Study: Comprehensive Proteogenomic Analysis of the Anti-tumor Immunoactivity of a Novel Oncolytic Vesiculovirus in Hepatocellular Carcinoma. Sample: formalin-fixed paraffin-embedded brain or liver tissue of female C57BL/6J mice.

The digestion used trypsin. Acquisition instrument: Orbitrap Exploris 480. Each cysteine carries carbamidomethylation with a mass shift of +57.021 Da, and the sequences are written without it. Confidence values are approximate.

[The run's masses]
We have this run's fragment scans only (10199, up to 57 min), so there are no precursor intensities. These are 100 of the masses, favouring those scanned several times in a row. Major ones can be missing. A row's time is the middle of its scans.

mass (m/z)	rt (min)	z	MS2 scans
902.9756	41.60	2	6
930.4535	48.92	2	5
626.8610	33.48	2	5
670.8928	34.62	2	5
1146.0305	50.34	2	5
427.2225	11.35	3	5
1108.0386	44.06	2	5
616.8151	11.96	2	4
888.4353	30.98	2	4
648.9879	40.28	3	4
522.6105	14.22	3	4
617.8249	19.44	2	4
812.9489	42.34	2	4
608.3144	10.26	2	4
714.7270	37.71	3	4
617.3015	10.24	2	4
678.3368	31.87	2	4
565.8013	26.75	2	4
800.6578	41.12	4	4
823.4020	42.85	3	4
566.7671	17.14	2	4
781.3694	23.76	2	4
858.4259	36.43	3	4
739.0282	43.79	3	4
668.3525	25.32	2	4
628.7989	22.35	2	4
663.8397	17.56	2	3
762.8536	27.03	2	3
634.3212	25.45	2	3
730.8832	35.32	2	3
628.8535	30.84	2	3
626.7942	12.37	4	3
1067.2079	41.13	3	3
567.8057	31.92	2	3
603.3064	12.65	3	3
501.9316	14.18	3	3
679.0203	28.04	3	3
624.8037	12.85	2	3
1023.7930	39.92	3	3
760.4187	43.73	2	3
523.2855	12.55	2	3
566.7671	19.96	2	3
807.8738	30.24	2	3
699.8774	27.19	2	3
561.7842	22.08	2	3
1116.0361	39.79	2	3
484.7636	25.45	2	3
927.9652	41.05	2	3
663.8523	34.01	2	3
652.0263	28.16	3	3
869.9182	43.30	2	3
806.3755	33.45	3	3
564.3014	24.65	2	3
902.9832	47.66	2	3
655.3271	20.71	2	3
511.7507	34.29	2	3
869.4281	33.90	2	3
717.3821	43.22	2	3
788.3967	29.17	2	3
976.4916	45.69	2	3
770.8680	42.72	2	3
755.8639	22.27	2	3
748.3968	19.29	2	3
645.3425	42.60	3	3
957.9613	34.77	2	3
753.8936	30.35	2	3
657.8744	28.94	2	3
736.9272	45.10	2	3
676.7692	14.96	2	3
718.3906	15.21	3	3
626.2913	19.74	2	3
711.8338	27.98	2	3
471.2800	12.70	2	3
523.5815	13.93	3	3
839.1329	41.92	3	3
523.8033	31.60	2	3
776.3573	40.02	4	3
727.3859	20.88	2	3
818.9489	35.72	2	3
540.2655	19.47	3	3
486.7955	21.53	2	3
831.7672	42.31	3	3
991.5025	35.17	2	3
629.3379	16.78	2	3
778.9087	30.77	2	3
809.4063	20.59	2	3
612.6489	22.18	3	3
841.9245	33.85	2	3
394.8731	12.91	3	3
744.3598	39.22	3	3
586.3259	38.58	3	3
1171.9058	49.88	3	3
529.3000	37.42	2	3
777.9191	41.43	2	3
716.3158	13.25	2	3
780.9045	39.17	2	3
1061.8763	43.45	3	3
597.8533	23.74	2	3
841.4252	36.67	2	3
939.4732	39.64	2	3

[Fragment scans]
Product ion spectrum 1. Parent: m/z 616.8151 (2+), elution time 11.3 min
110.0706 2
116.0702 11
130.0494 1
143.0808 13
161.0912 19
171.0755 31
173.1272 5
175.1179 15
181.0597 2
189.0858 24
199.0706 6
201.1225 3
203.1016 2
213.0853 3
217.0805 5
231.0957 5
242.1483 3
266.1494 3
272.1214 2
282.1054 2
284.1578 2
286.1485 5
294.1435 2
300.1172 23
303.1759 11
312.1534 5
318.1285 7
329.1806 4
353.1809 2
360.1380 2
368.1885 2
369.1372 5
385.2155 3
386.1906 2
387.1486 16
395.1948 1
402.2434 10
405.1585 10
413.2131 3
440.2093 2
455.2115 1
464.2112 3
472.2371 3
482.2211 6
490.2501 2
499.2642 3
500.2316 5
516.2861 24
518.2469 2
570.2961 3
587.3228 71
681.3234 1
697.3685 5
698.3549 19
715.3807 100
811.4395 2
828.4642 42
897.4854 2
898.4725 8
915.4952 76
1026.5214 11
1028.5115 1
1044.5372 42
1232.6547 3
Assignments:
175.1179,y1
303.1759,y2
402.2434,y3
516.2861,y4
587.3228,y5
715.3807,y6
828.4642,y7
915.4952,y8
1044.5372,y9
189.0858,b2
318.1285,b3
405.1585,b4
518.2469,b5
286.1485,y2-NH3
385.2155,y3-NH3
499.2642,y4-NH3
570.2961,y5-NH3
698.3549,y6-NH3
811.4395,y7-NH3
897.4854,y8-H2O
898.4725,y8-NH3
1026.5214,y9-H2O
171.0755,b2-H2O
300.1172,b3-H2O
387.1486,b4-H2O
500.2316,b5-H2O
161.0912,a2
490.2501,a5
173.1272,internal SL-CO
199.0706,internal ES-H2O
201.1225,internal SL
203.1016,internal TE-CO
213.0853,internal TE-H2O
217.0805,internal ES
231.0957,internal TE
242.1483,internal LQ
329.1806,internal SLQ
413.2131,internal QANV
Leading candidate: STESLQANVQR
Assignment confidence: confident
Other candidates: -
Protein: Large ribosomal subunit protein eL13 (Rpl13, P47963)

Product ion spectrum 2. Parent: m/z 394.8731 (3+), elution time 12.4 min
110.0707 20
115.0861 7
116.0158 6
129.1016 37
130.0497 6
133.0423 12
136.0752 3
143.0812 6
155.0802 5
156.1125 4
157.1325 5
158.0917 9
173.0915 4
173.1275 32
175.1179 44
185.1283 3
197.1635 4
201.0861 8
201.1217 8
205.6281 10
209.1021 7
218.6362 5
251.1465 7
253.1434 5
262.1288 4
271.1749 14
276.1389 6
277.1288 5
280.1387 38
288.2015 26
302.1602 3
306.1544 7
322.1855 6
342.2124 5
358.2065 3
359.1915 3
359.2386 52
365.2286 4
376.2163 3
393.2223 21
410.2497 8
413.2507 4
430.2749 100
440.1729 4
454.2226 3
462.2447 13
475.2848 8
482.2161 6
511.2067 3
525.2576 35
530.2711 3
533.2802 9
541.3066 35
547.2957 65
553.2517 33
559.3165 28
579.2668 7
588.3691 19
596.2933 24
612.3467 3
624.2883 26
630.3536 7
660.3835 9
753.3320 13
Assignments:
175.1179,y1
288.2015,y2
359.2386,y3
430.2749,y4
559.3165,y5
630.3536,y6
143.0812,b2
280.1387,b3
393.2223,b4
553.2517,b5
277.1288,b5++
624.2883,b6
753.3320,b7
158.0917,y1-NH3
271.1749,y2-NH3
342.2124,y3-NH3
413.2507,y4-NH3
541.3066,y5-H2O
612.3467,y6-H2O
262.1288,b3-H2O
115.0861,a2
365.2286,a4
525.2576,a5
596.2933,a6
157.1325,internal AL-CO
173.0915,internal AE-CO
185.1283,internal AL
201.0861,internal AE
209.1021,internal AH
251.1465,internal HL
322.1855,internal AHL
482.2161,internal AHLC
110.0707,imm H
133.0423,imm C(cam)
Leading candidate: AAHLCAEAALR
Assignment confidence: confident
Other candidates: -
Protein: Proliferation-associated protein 2G4 (Pa2g4, P50580)

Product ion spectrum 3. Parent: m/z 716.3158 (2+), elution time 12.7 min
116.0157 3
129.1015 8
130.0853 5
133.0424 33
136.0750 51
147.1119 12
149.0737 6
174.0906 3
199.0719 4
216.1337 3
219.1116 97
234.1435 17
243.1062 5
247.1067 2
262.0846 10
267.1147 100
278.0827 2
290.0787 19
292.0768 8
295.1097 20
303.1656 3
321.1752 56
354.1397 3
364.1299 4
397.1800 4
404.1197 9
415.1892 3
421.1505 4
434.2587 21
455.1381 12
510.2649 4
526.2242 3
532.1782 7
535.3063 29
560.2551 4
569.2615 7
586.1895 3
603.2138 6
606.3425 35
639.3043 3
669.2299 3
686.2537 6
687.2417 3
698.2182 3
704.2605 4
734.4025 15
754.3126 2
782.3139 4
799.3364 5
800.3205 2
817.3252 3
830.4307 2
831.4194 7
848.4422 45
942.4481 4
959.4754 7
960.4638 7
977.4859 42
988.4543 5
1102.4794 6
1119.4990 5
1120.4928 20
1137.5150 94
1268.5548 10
Assignments:
147.1119,y1
234.1435,y2
321.1752,y3
434.2587,y4
535.3063,y5
606.3425,y6
734.4025,y7
848.4422,y8
977.4859,y9
1137.5150,y10
569.2615,y10++
1268.5548,y11
295.1097,b2
455.1381,b3
698.2182,b5
129.1015,y1-H2O
130.0853,y1-NH3
216.1337,y2-H2O
303.1656,y3-H2O
830.4307,y8-H2O
831.4194,y8-NH3
959.4754,y9-H2O
960.4638,y9-NH3
1119.4990,y10-H2O
1120.4928,y10-NH3
560.2551,y10-H2O++
267.1147,a2
243.1062,internal NQ
262.0846,internal CE-CO
290.0787,internal CE
292.0768,internal MC
404.1197,internal CEN
415.1892,internal NQAT
532.1782,internal CENQ
133.0424,imm C(cam)
136.0750,imm Y
Leading candidate: YMCENQATISSK
Assignment confidence: confident
Other candidates: -
Protein: Albumin (Alb, P07724)

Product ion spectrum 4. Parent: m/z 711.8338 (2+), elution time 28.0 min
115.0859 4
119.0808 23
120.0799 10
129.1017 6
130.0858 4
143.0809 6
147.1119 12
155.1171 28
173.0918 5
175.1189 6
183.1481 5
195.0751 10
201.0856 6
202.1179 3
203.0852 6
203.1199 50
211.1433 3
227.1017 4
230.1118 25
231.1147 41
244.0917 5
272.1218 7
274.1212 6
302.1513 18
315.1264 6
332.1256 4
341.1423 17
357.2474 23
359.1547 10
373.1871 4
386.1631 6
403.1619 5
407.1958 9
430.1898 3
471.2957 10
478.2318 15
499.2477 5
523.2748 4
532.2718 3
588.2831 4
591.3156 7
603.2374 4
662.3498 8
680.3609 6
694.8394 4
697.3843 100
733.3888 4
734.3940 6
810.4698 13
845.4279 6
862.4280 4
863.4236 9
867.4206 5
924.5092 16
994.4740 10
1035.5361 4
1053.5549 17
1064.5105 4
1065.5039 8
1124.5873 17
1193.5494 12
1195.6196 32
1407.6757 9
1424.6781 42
Assignments:
147.1119,y1
407.1958,y3
478.2318,y4
591.3156,y5
662.3498,y6
733.3888,y7
862.4280,y8
1064.5105,y10
1193.5494,y11
230.1118,b2
359.1547,b3
430.1898,b4
129.1017,y1-H2O
130.0858,y1-NH3
588.2831,y11-H2O++
341.1423,b3-H2O
202.1179,a2
Leading candidate: TQEAMEAALAMEK
Assignment confidence: confident
Other candidates: -
Protein: Ferritin light chain 1 (Ftl1, P29391)

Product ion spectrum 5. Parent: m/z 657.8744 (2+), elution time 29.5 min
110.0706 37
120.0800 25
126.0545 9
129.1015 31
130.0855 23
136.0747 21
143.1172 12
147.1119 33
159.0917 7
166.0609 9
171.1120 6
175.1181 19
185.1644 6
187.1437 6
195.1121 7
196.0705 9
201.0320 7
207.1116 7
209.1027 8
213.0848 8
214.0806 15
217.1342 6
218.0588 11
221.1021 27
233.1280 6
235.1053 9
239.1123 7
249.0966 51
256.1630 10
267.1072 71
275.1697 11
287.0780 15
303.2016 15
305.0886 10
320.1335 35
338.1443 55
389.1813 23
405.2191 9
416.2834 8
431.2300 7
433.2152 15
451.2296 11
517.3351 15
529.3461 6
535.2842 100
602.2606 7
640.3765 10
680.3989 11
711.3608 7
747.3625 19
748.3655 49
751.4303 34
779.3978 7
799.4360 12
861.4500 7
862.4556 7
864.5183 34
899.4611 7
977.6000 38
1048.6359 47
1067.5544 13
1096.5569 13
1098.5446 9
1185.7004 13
Assignments:
147.1119,y1
303.2016,y3
416.2834,y4
517.3351,y5
680.3989,y6
751.4303,y7
864.5183,y8
977.6000,y9
1048.6359,y10
1185.7004,y11
267.1072,b2
338.1443,b3
451.2296,b4
899.4611,b8
535.2842,b10++
129.1015,y1-H2O
130.0855,y1-NH3
249.0966,b2-H2O
320.1335,b3-H2O
433.2152,b4-H2O
239.1123,a2
143.1172,internal LG-CO
171.1120,internal LG
207.1116,internal AY-CO
209.1027,internal HA
235.1053,internal AY
110.0706,imm H
136.0747,imm Y
Leading candidate: EHALLAYTLGVK
Assignment confidence: confident
Other candidates: -
Protein: Elongation factor 1-alpha 1 (Eef1a1, P10126) (or a close relative)

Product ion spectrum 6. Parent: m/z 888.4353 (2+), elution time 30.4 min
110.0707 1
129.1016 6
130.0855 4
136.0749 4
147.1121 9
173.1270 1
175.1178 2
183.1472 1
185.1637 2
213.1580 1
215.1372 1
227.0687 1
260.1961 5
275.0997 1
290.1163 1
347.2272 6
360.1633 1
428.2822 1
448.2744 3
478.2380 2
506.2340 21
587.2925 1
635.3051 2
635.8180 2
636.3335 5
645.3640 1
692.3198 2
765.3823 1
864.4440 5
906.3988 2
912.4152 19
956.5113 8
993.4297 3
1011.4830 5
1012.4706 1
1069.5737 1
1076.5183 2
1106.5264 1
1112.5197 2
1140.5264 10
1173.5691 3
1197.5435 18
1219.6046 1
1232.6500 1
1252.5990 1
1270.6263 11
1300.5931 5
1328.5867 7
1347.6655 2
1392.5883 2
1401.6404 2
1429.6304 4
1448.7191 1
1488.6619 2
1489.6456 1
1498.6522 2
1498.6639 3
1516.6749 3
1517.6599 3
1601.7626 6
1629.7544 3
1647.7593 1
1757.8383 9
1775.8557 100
Assignments:
147.1121,y1
260.1961,y2
347.2272,y3
448.2744,y4
636.3335,y6
765.3823,y7
864.4440,y8
1076.5183,y10
1173.5691,y11
587.2925,y11++
1270.6263,y12
635.8180,y12++
506.2340,b4
912.4152,b8
1011.4830,b9
1140.5264,b10
1197.5435,b11
1328.5867,b12
1429.6304,b13
1516.6749,b14
1629.7544,b15
129.1016,y1-H2O
130.0855,y1-NH3
275.0997,b2-H2O
1498.6639,b14-H2O
478.2380,a4
1300.5931,a12
1401.6404,a13
1488.6619,a14
1601.7626,a15
1775.8557,precursor
290.1163,internal GMT
635.3051,internal PPPDVE
136.0749,imm Y
Leading candidate: (+42.01)-SYGRPPPDVEGMTSLK
Assignment confidence: confident
Other candidates: -
Protein: Serine/arginine-rich splicing factor 2 (Srsf2, Q62093)

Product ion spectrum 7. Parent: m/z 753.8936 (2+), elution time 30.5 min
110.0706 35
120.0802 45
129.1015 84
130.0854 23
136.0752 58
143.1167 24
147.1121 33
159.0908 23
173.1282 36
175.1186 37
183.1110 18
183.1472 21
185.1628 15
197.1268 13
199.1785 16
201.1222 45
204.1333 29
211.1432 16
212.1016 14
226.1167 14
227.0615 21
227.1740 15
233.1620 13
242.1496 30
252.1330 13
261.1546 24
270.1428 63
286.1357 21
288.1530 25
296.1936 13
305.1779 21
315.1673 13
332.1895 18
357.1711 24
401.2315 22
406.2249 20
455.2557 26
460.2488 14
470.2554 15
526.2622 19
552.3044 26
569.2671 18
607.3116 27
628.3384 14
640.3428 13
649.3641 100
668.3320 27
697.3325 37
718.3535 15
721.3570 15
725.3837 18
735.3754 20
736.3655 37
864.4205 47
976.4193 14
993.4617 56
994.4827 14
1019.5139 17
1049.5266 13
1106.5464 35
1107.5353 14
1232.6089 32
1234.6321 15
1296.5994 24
Assignments:
147.1121,y1
204.1333,y2
332.1895,y3
460.2488,y4
607.3116,y5
735.3754,y6
864.4205,y7
993.4617,y8
1106.5464,y9
201.1222,b2
288.1530,b3
401.2315,b4
129.1015,y1-H2O
130.0854,y1-NH3
315.1673,y3-NH3
718.3535,y6-NH3
976.4193,y8-NH3
183.1110,b2-H2O
270.1428,b3-H2O
173.1282,a2
120.0802,imm F
Leading candidate: ISSLLEEQFQQGK
Assignment confidence: confident
Other candidates: -
Protein: Small ribosomal subunit protein eS8 (Rps8, P62242)

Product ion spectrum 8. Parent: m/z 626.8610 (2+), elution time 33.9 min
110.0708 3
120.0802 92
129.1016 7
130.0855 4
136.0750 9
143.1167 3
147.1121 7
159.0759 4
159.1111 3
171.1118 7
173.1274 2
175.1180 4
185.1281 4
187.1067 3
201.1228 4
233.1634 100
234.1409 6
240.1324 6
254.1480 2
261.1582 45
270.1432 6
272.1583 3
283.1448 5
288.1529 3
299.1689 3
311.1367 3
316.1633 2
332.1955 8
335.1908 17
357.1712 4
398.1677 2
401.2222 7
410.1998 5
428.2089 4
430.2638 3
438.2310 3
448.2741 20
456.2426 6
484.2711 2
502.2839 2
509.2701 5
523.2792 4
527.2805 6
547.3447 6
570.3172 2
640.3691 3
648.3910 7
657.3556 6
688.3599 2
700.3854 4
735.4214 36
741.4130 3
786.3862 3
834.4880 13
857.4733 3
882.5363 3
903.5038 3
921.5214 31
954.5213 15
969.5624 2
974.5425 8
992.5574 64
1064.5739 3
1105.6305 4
Assignments:
147.1121,y1
234.1409,y2
335.1908,y3
448.2741,y4
547.3447,y5
648.3910,y6
735.4214,y7
834.4880,y8
921.5214,y9
992.5574,y10
1105.6305,y11
261.1582,b2
332.1955,b3
129.1016,y1-H2O
130.0855,y1-NH3
430.2638,y4-H2O
903.5038,y9-H2O
974.5425,y10-H2O
688.3599,b7-H2O
233.1634,a2
159.0759,internal AS
159.1111,internal SV-CO
173.1274,internal TV-CO
185.1281,internal LA
187.1067,internal SV
201.1228,internal TV
254.1480,internal LAS-H2O
270.1432,internal VST-H2O
272.1583,internal LAS
288.1529,internal VST
120.0802,imm F
Leading candidate: FLASVSTVLTSK
Assignment confidence: possible
Other candidates: FIASVSTVLTSK (possible)
These differ only by I and L, which have the same mass.
Protein: Alpha globin 1 (Hba-a1, Q91VB8)

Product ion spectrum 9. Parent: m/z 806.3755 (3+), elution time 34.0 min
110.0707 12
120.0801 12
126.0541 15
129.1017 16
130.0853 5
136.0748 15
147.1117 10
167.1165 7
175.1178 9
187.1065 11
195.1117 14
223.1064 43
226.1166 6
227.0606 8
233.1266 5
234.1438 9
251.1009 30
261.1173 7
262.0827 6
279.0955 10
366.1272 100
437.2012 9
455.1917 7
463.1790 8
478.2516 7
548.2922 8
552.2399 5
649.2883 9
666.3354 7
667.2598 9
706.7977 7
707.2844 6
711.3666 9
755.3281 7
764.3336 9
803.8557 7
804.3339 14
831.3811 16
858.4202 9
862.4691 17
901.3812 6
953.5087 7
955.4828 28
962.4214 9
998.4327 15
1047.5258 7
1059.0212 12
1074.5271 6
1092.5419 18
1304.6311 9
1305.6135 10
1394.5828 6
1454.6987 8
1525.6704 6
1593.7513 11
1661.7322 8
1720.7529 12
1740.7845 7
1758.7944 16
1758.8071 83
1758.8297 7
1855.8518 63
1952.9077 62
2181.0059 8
Assignments:
147.1117,y1
234.1438,y2
711.3666,y6
955.4828,y8
1092.5419,y9
1304.6311,y11
831.3811,y14++
1758.8071,y15
1855.8518,y16
1952.9077,y17
251.1009,b2
366.1272,b3
129.1017,y1-H2O
130.0853,y1-NH3
1074.5271,y9-H2O
1740.7845,y15-H2O
223.1064,a2
167.1165,internal PP-CO
195.1117,internal PP
279.0955,internal YD
455.1917,internal PPME
110.0707,imm H
120.0801,imm F
136.0748,imm Y
Leading candidate: SYDVPPPPMEPDHPFYSNISK
Assignment confidence: confident
Other candidates: -
Protein: Phosphoglycerate mutase 1 (Pgam1, Q9DBJ1)

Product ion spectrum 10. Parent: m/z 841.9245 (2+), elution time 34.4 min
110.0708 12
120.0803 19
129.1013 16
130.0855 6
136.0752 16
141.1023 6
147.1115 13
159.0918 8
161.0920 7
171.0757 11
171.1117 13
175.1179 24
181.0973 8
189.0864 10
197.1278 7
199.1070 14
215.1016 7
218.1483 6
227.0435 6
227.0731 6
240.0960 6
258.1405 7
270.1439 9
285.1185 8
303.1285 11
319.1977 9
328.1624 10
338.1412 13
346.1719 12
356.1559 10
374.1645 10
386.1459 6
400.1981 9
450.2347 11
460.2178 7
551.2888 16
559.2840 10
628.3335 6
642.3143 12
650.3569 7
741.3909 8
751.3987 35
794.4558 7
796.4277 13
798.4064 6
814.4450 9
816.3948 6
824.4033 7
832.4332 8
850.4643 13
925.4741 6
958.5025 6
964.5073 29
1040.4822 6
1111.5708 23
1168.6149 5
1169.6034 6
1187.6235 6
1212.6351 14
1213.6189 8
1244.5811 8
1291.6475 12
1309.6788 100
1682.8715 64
Assignments:
147.1115,y1
218.1483,y2
319.1977,y3
450.2347,y4
551.2888,y5
650.3569,y6
751.3987,y7
850.4643,y8
964.5073,y9
1111.5708,y10
1212.6351,y11
1309.6788,y12
798.4064,y16++
189.0864,b2
303.1285,b4
374.1645,b5
129.1013,y1-H2O
130.0855,y1-NH3
1291.6475,y12-H2O
171.0757,b2-H2O
285.1185,b4-H2O
356.1559,b5-H2O
161.0920,a2
346.1719,a5
171.1117,internal PT-CO
181.0973,internal PT-H2O
199.1070,internal PT
270.1439,internal APT
460.2178,internal PTFN
559.2840,internal PTFNV
120.0803,imm F
Leading candidate: STGGAPTFNVTVTMTAK
Assignment confidence: confident
Other candidates: -
Protein: Profilin-1 (Pfn1, P62962)

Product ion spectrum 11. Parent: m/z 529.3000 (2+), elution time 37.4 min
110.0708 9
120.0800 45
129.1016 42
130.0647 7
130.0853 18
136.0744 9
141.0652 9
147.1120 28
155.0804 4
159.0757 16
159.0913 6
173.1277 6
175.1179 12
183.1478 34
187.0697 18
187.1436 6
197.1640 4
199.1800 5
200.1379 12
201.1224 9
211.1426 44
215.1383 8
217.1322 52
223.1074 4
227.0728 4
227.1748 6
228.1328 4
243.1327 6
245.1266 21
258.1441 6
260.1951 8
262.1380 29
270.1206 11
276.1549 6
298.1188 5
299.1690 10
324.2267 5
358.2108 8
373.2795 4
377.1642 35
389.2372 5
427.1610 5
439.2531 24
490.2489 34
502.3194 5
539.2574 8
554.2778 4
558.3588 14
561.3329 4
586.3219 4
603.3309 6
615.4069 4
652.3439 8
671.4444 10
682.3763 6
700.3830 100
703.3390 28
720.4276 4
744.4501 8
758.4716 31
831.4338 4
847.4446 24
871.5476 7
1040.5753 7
Assignments:
147.1120,y1
262.1380,y2
377.1642,y3
490.2489,y4
603.3309,y5
700.3830,y6
847.4446,y7
211.1426,b2
358.2108,b3
129.1016,y1-H2O
130.0853,y1-NH3
682.3763,y6-H2O
183.1478,a2
199.1800,internal II-CO
217.1322,internal PF-CO
227.1748,internal II
245.1266,internal PF
324.2267,internal PII
439.2531,internal PIID
554.2778,internal PIIDD
120.0800,imm F
Leading candidate: LPFPIIDDK
Assignment confidence: confident
Other candidates: -
Protein: Peroxiredoxin-6 (Prdx6, O08709)

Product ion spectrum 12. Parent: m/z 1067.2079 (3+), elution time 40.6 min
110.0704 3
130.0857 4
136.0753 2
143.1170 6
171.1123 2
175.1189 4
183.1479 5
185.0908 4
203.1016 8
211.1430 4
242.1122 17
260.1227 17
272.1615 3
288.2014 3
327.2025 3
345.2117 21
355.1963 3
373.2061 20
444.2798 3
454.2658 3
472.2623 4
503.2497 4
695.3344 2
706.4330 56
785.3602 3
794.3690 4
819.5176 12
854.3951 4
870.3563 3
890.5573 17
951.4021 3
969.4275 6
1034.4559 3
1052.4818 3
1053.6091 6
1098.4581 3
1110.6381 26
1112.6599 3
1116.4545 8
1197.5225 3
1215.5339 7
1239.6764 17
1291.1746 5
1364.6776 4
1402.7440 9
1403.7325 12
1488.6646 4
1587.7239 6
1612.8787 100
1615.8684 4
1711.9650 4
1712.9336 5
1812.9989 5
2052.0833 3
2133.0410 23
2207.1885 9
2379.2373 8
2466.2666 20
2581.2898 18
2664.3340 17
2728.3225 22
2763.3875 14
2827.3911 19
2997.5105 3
Assignments:
175.1189,y1
288.2014,y2
706.4330,y6
819.5176,y7
890.5573,y8
1053.6091,y9
1110.6381,y10
1239.6764,y11
1402.7440,y12
1612.8787,y14
1711.9650,y15
1812.9989,y16
2207.1885,y20
2379.2373,y22
2466.2666,y23
2581.2898,y24
1364.6776,y25++
2827.3911,y26
2997.5105,y28
203.1016,b2
260.1227,b3
373.2061,b4
1488.6646,b15
1587.7239,b16
794.3690,b16++
345.2117,y6-NH3++
2664.3340,y25-CH4SO
2763.3875,y26-CH4SO
185.0908,b2-H2O
242.1122,b3-H2O
355.1963,b4-H2O
454.2658,b5-H2O
785.3602,b16-H2O++
143.1170,internal GI-CO
171.1123,internal GI
183.1479,internal PI-CO
211.1430,internal PI
272.1615,internal TGI
503.2497,internal PIYE
110.0704,imm H
136.0753,imm Y
Leading candidate: TTGIVM(+15.99)DSGDGVTHTVPIYEGYALPHAILR
Assignment confidence: confident
Other candidates: -
Protein: Actin, cytoplasmic 2 (Actg1, P63260) (or a close relative)

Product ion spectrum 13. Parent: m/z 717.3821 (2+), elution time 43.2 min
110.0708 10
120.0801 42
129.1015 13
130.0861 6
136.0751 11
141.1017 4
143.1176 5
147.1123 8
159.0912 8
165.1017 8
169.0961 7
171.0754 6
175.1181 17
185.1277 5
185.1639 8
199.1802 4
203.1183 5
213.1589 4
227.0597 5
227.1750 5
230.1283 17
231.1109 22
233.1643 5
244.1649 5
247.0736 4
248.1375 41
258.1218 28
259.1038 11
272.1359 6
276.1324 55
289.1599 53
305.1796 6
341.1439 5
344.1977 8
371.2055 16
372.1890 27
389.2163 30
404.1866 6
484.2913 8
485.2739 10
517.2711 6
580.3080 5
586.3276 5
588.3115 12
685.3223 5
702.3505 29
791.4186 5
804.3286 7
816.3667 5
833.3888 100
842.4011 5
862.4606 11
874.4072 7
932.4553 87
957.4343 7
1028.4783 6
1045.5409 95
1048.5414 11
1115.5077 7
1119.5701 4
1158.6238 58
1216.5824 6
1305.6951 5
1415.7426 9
Assignments:
175.1181,y1
289.1599,y2
404.1866,y3
517.2711,y4
588.3115,y5
702.3505,y6
833.3888,y7
932.4553,y8
1045.5409,y9
1158.6238,y10
1305.6951,y11
276.1324,b2
389.2163,b3
272.1359,y2-NH3
685.3223,y6-NH3
816.3667,y7-NH3
258.1218,b2-H2O
259.1038,b2-NH3
371.2055,b3-H2O
372.1890,b3-NH3
484.2913,b4-H2O
485.2739,b4-NH3
248.1375,a2
185.1277,internal AL
185.1639,internal LV-CO
199.1802,internal IL-CO
213.1589,internal LV
227.1750,internal IL
344.1977,internal LVM
120.0801,imm F
Leading candidate: QFILVMNALDNR
Assignment confidence: confident
Other candidates: -
Protein: SUMO-activating enzyme subunit 2 (Uba2, Q9Z1F9)

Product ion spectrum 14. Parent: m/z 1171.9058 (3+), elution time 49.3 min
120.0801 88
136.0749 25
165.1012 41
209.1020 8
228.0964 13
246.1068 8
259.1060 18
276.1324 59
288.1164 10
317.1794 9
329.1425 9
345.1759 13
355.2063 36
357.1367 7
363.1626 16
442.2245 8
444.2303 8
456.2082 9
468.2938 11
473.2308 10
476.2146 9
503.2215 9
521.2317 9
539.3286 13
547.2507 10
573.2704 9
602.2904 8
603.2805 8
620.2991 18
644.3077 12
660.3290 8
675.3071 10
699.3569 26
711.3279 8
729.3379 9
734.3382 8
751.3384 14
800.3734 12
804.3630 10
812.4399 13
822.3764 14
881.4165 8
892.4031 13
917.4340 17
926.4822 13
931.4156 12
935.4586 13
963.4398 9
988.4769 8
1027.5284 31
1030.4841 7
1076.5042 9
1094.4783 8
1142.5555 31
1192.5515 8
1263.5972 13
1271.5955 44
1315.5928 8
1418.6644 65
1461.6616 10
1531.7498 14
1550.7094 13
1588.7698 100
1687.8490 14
Assignments:
355.2063,y3
468.2938,y4
539.3286,y5
699.3569,y6
812.4399,y7
926.4822,y8
1027.5284,y9
1142.5555,y10
1271.5955,y11
1418.6644,y12
1531.7498,y13
1588.7698,y14
1687.8490,y15
276.1324,b2
363.1626,b3
521.2317,b5
620.2991,b6
751.3384,b7
822.3764,b8
935.4586,b9
1192.5515,b11
1263.5972,b12
1550.7094,b15
259.1060,b2-NH3
503.2215,b5-H2O
602.2904,b6-H2O
804.3630,b8-H2O
1461.6616,b14-H2O
209.1020,internal HA
228.0964,internal SSA-H2O
246.1068,internal SSA
288.1164,internal EAS
329.1425,internal QEA
345.1759,internal SSAV
442.2245,internal ALQE
120.0801,imm F
136.0749,imm Y
Leading candidate: FQSSAVMALQEASEAYLVGLFEDTNLCAIHAK
Assignment confidence: confident
Other candidates: -
Protein: Histone H3.2 (H3c2, P84228)

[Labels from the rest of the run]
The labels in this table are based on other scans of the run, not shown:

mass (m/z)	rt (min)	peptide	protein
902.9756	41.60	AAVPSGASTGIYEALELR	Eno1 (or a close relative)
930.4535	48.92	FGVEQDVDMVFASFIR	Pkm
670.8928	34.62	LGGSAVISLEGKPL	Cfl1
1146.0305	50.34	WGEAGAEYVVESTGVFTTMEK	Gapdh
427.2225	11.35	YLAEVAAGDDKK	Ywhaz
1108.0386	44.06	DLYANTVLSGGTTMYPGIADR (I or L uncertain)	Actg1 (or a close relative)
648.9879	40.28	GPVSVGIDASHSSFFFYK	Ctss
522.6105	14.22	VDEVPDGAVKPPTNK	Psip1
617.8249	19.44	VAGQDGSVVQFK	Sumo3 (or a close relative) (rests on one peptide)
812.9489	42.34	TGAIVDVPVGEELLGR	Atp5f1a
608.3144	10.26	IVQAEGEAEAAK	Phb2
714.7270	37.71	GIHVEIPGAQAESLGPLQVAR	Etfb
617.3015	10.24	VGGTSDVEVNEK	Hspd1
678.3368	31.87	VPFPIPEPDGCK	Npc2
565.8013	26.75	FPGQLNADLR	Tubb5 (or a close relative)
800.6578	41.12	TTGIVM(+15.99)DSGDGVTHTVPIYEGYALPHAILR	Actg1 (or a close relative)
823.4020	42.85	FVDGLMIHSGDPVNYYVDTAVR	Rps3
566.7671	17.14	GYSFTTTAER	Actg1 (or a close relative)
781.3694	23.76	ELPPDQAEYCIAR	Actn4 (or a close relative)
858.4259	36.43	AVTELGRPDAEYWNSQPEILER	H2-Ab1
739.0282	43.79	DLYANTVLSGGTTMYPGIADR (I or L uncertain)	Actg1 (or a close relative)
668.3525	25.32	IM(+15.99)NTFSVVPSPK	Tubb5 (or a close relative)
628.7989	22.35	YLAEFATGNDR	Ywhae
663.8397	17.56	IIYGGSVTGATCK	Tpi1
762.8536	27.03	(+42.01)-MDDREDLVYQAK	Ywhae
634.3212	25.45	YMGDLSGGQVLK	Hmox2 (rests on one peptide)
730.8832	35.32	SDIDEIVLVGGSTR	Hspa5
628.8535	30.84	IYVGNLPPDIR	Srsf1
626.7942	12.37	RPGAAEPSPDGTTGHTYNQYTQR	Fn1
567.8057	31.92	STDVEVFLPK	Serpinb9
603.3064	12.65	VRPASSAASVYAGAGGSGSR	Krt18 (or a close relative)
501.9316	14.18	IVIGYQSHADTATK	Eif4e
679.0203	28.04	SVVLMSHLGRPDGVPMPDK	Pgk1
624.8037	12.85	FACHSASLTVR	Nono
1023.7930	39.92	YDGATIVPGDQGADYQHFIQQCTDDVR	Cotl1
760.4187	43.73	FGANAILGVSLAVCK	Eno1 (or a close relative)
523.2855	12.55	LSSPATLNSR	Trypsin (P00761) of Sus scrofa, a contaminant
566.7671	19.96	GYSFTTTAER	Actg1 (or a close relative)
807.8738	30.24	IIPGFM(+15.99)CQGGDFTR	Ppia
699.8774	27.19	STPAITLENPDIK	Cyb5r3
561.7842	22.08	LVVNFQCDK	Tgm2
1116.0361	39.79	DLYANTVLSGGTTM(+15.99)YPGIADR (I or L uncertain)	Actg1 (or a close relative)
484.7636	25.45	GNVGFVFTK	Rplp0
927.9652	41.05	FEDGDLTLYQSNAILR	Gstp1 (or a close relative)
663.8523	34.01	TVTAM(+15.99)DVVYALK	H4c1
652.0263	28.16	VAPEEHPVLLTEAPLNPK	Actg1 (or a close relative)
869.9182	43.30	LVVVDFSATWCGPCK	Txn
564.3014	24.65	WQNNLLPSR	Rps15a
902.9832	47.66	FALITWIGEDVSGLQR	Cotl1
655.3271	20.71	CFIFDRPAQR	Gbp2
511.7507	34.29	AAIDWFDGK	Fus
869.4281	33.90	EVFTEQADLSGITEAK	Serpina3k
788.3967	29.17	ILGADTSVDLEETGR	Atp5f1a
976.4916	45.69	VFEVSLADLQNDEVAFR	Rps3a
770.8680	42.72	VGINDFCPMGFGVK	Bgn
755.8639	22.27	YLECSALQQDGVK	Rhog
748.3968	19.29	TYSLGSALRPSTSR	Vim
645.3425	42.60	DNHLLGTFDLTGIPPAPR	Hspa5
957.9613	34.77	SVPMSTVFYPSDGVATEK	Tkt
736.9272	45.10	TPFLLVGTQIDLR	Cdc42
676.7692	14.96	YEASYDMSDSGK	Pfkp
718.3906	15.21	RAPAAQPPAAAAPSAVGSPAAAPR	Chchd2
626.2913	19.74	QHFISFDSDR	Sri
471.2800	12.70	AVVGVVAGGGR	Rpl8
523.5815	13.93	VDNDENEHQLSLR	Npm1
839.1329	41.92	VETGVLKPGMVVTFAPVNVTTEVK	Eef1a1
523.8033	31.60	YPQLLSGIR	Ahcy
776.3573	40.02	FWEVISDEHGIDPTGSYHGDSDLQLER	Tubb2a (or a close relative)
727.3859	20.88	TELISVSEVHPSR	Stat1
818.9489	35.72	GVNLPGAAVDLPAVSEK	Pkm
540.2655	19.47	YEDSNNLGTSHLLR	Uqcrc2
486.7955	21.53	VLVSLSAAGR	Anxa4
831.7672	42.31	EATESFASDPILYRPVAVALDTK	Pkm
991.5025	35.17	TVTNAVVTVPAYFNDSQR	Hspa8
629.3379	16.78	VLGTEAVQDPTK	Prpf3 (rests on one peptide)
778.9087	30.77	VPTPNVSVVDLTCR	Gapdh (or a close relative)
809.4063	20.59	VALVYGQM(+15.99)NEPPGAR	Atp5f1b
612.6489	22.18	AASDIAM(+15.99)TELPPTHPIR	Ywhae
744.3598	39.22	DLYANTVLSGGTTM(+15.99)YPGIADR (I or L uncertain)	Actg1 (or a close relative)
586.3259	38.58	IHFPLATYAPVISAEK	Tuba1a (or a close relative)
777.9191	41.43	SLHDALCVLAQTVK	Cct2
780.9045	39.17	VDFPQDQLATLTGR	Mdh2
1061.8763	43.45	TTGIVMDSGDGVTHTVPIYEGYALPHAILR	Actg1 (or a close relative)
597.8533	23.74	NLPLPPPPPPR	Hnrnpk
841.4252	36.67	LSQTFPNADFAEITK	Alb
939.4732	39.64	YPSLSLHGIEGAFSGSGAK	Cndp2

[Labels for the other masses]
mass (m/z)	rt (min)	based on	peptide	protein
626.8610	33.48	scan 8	FLASVSTVLTSK (I or L uncertain)	Hba-a1
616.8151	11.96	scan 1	STESLQANVQR	Rpl13
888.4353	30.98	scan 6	(+42.01)-SYGRPPPDVEGMTSLK	Srsf2
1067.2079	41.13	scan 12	TTGIVM(+15.99)DSGDGVTHTVPIYEGYALPHAILR	Actg1 (or a close relative)
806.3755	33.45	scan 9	SYDVPPPPMEPDHPFYSNISK	Pgam1
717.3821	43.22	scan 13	QFILVMNALDNR	Uba2
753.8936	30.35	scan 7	ISSLLEEQFQQGK	Rps8
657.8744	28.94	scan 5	EHALLAYTLGVK	Eef1a1 (or a close relative)
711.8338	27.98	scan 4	TQEAMEAALAMEK	Ftl1
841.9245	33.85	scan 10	STGGAPTFNVTVTMTAK	Pfn1
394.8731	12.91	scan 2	AAHLCAEAALR	Pa2g4
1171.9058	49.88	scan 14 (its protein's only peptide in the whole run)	FQSSAVMALQEASEAYLVGLFEDTNLCAIHAK	H3c2 (rests on one peptide)
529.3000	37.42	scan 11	LPFPIIDDK	Prdx6
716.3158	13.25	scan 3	YMCENQATISSK	Alb

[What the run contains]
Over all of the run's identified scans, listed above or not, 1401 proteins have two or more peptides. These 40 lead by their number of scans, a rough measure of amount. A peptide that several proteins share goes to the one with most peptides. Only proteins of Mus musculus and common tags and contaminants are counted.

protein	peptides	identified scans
Actin, cytoplasmic 2 (Actg1, P63260) (or a close relative)	22	111
Vimentin (Vim, P20152)	33	71
Pyruvate kinase PKM (Pkm, P52480)	26	68
Alpha-enolase (Eno1, P17182)	20	58
Glyceraldehyde-3-phosphate dehydrogenase (Gapdh, P16858)	14	55
Heat shock cognate 71 kDa protein (Hspa8, P63017)	21	51
Tubulin beta-5 chain (Tubb5, P99024)	18	50
ATP synthase F(1) complex catalytic subunit beta, mitochondrial (Atp5f1b, P56480)	23	49
Collagen alpha-3(VI) chain (Col6a3, E9PWQ3)	41	46
Fibronectin (Fn1, P11276)	33	46
Albumin (Alb, P07724)	24	43
Tubulin alpha-1A chain (Tuba1a, P68369) (or a close relative)	17	43
Heat shock protein HSP 90-beta (Hsp90ab1, P11499)	31	42
Elongation factor 1-alpha 1 (Eef1a1, P10126)	17	39
Elongation factor 2 (Eef2, P58252)	28	38
Histone H4 (H4c1, P62806)	9	38
Keratin, type I cytoskeletal 18 (Krt18, P05784)	22	37
Transitional endoplasmic reticulum ATPase (Vcp, Q01853)	26	36
Endoplasmic reticulum chaperone BiP (Hspa5, P20029)	26	35
Small ribosomal subunit protein uS3 (Rps3, P62908)	16	34
Alpha-actinin-4 (Actn4, P57780)	24	31
Keratin, type II cytoskeletal 8 (Krt8, P11679)	21	31
ATP synthase F(1) complex subunit alpha, mitochondrial (Atp5f1a, Q03265)	19	31
Eosinophil peroxidase (Epx, P49290)	20	30
Plastin-2 (Lcp1, Q61233)	22	29
Phosphoglycerate kinase 1 (Pgk1, P09411)	20	29
Fructose-bisphosphate aldolase A (Aldoa, P05064)	17	29
Neutral alpha-glucosidase AB (Ganab, Q8BHN3)	22	28
Filamin-A (Flna, Q8BTM8)	24	27
Protein-glutamine gamma-glutamyltransferase 2 (Tgm2, P21981)	21	27
Signal transducer and activator of transcription 1 (Stat1, P42225)	19	27
L-lactate dehydrogenase A chain (Ldha, P06151)	18	27
Prelamin-A/C (Lmna, P48678)	22	26
Staphylococcal nuclease domain-containing protein 1 (Snd1, Q78PY7)	21	26
Protein disulfide-isomerase A3 (Pdia3, P27773)	16	26
Phosphoglycerate mutase 1 (Pgam1, Q9DBJ1)	15	26
Peroxiredoxin-1 (Prdx1, P35700)	14	26
Heterogeneous nuclear ribonucleoprotein A1 (Hnrnpa1, P49312)	13	26
Profilin-1 (Pfn1, P62962)	8	26
60 kDa heat shock protein, mitochondrial (Hspd1, P63038)	15	25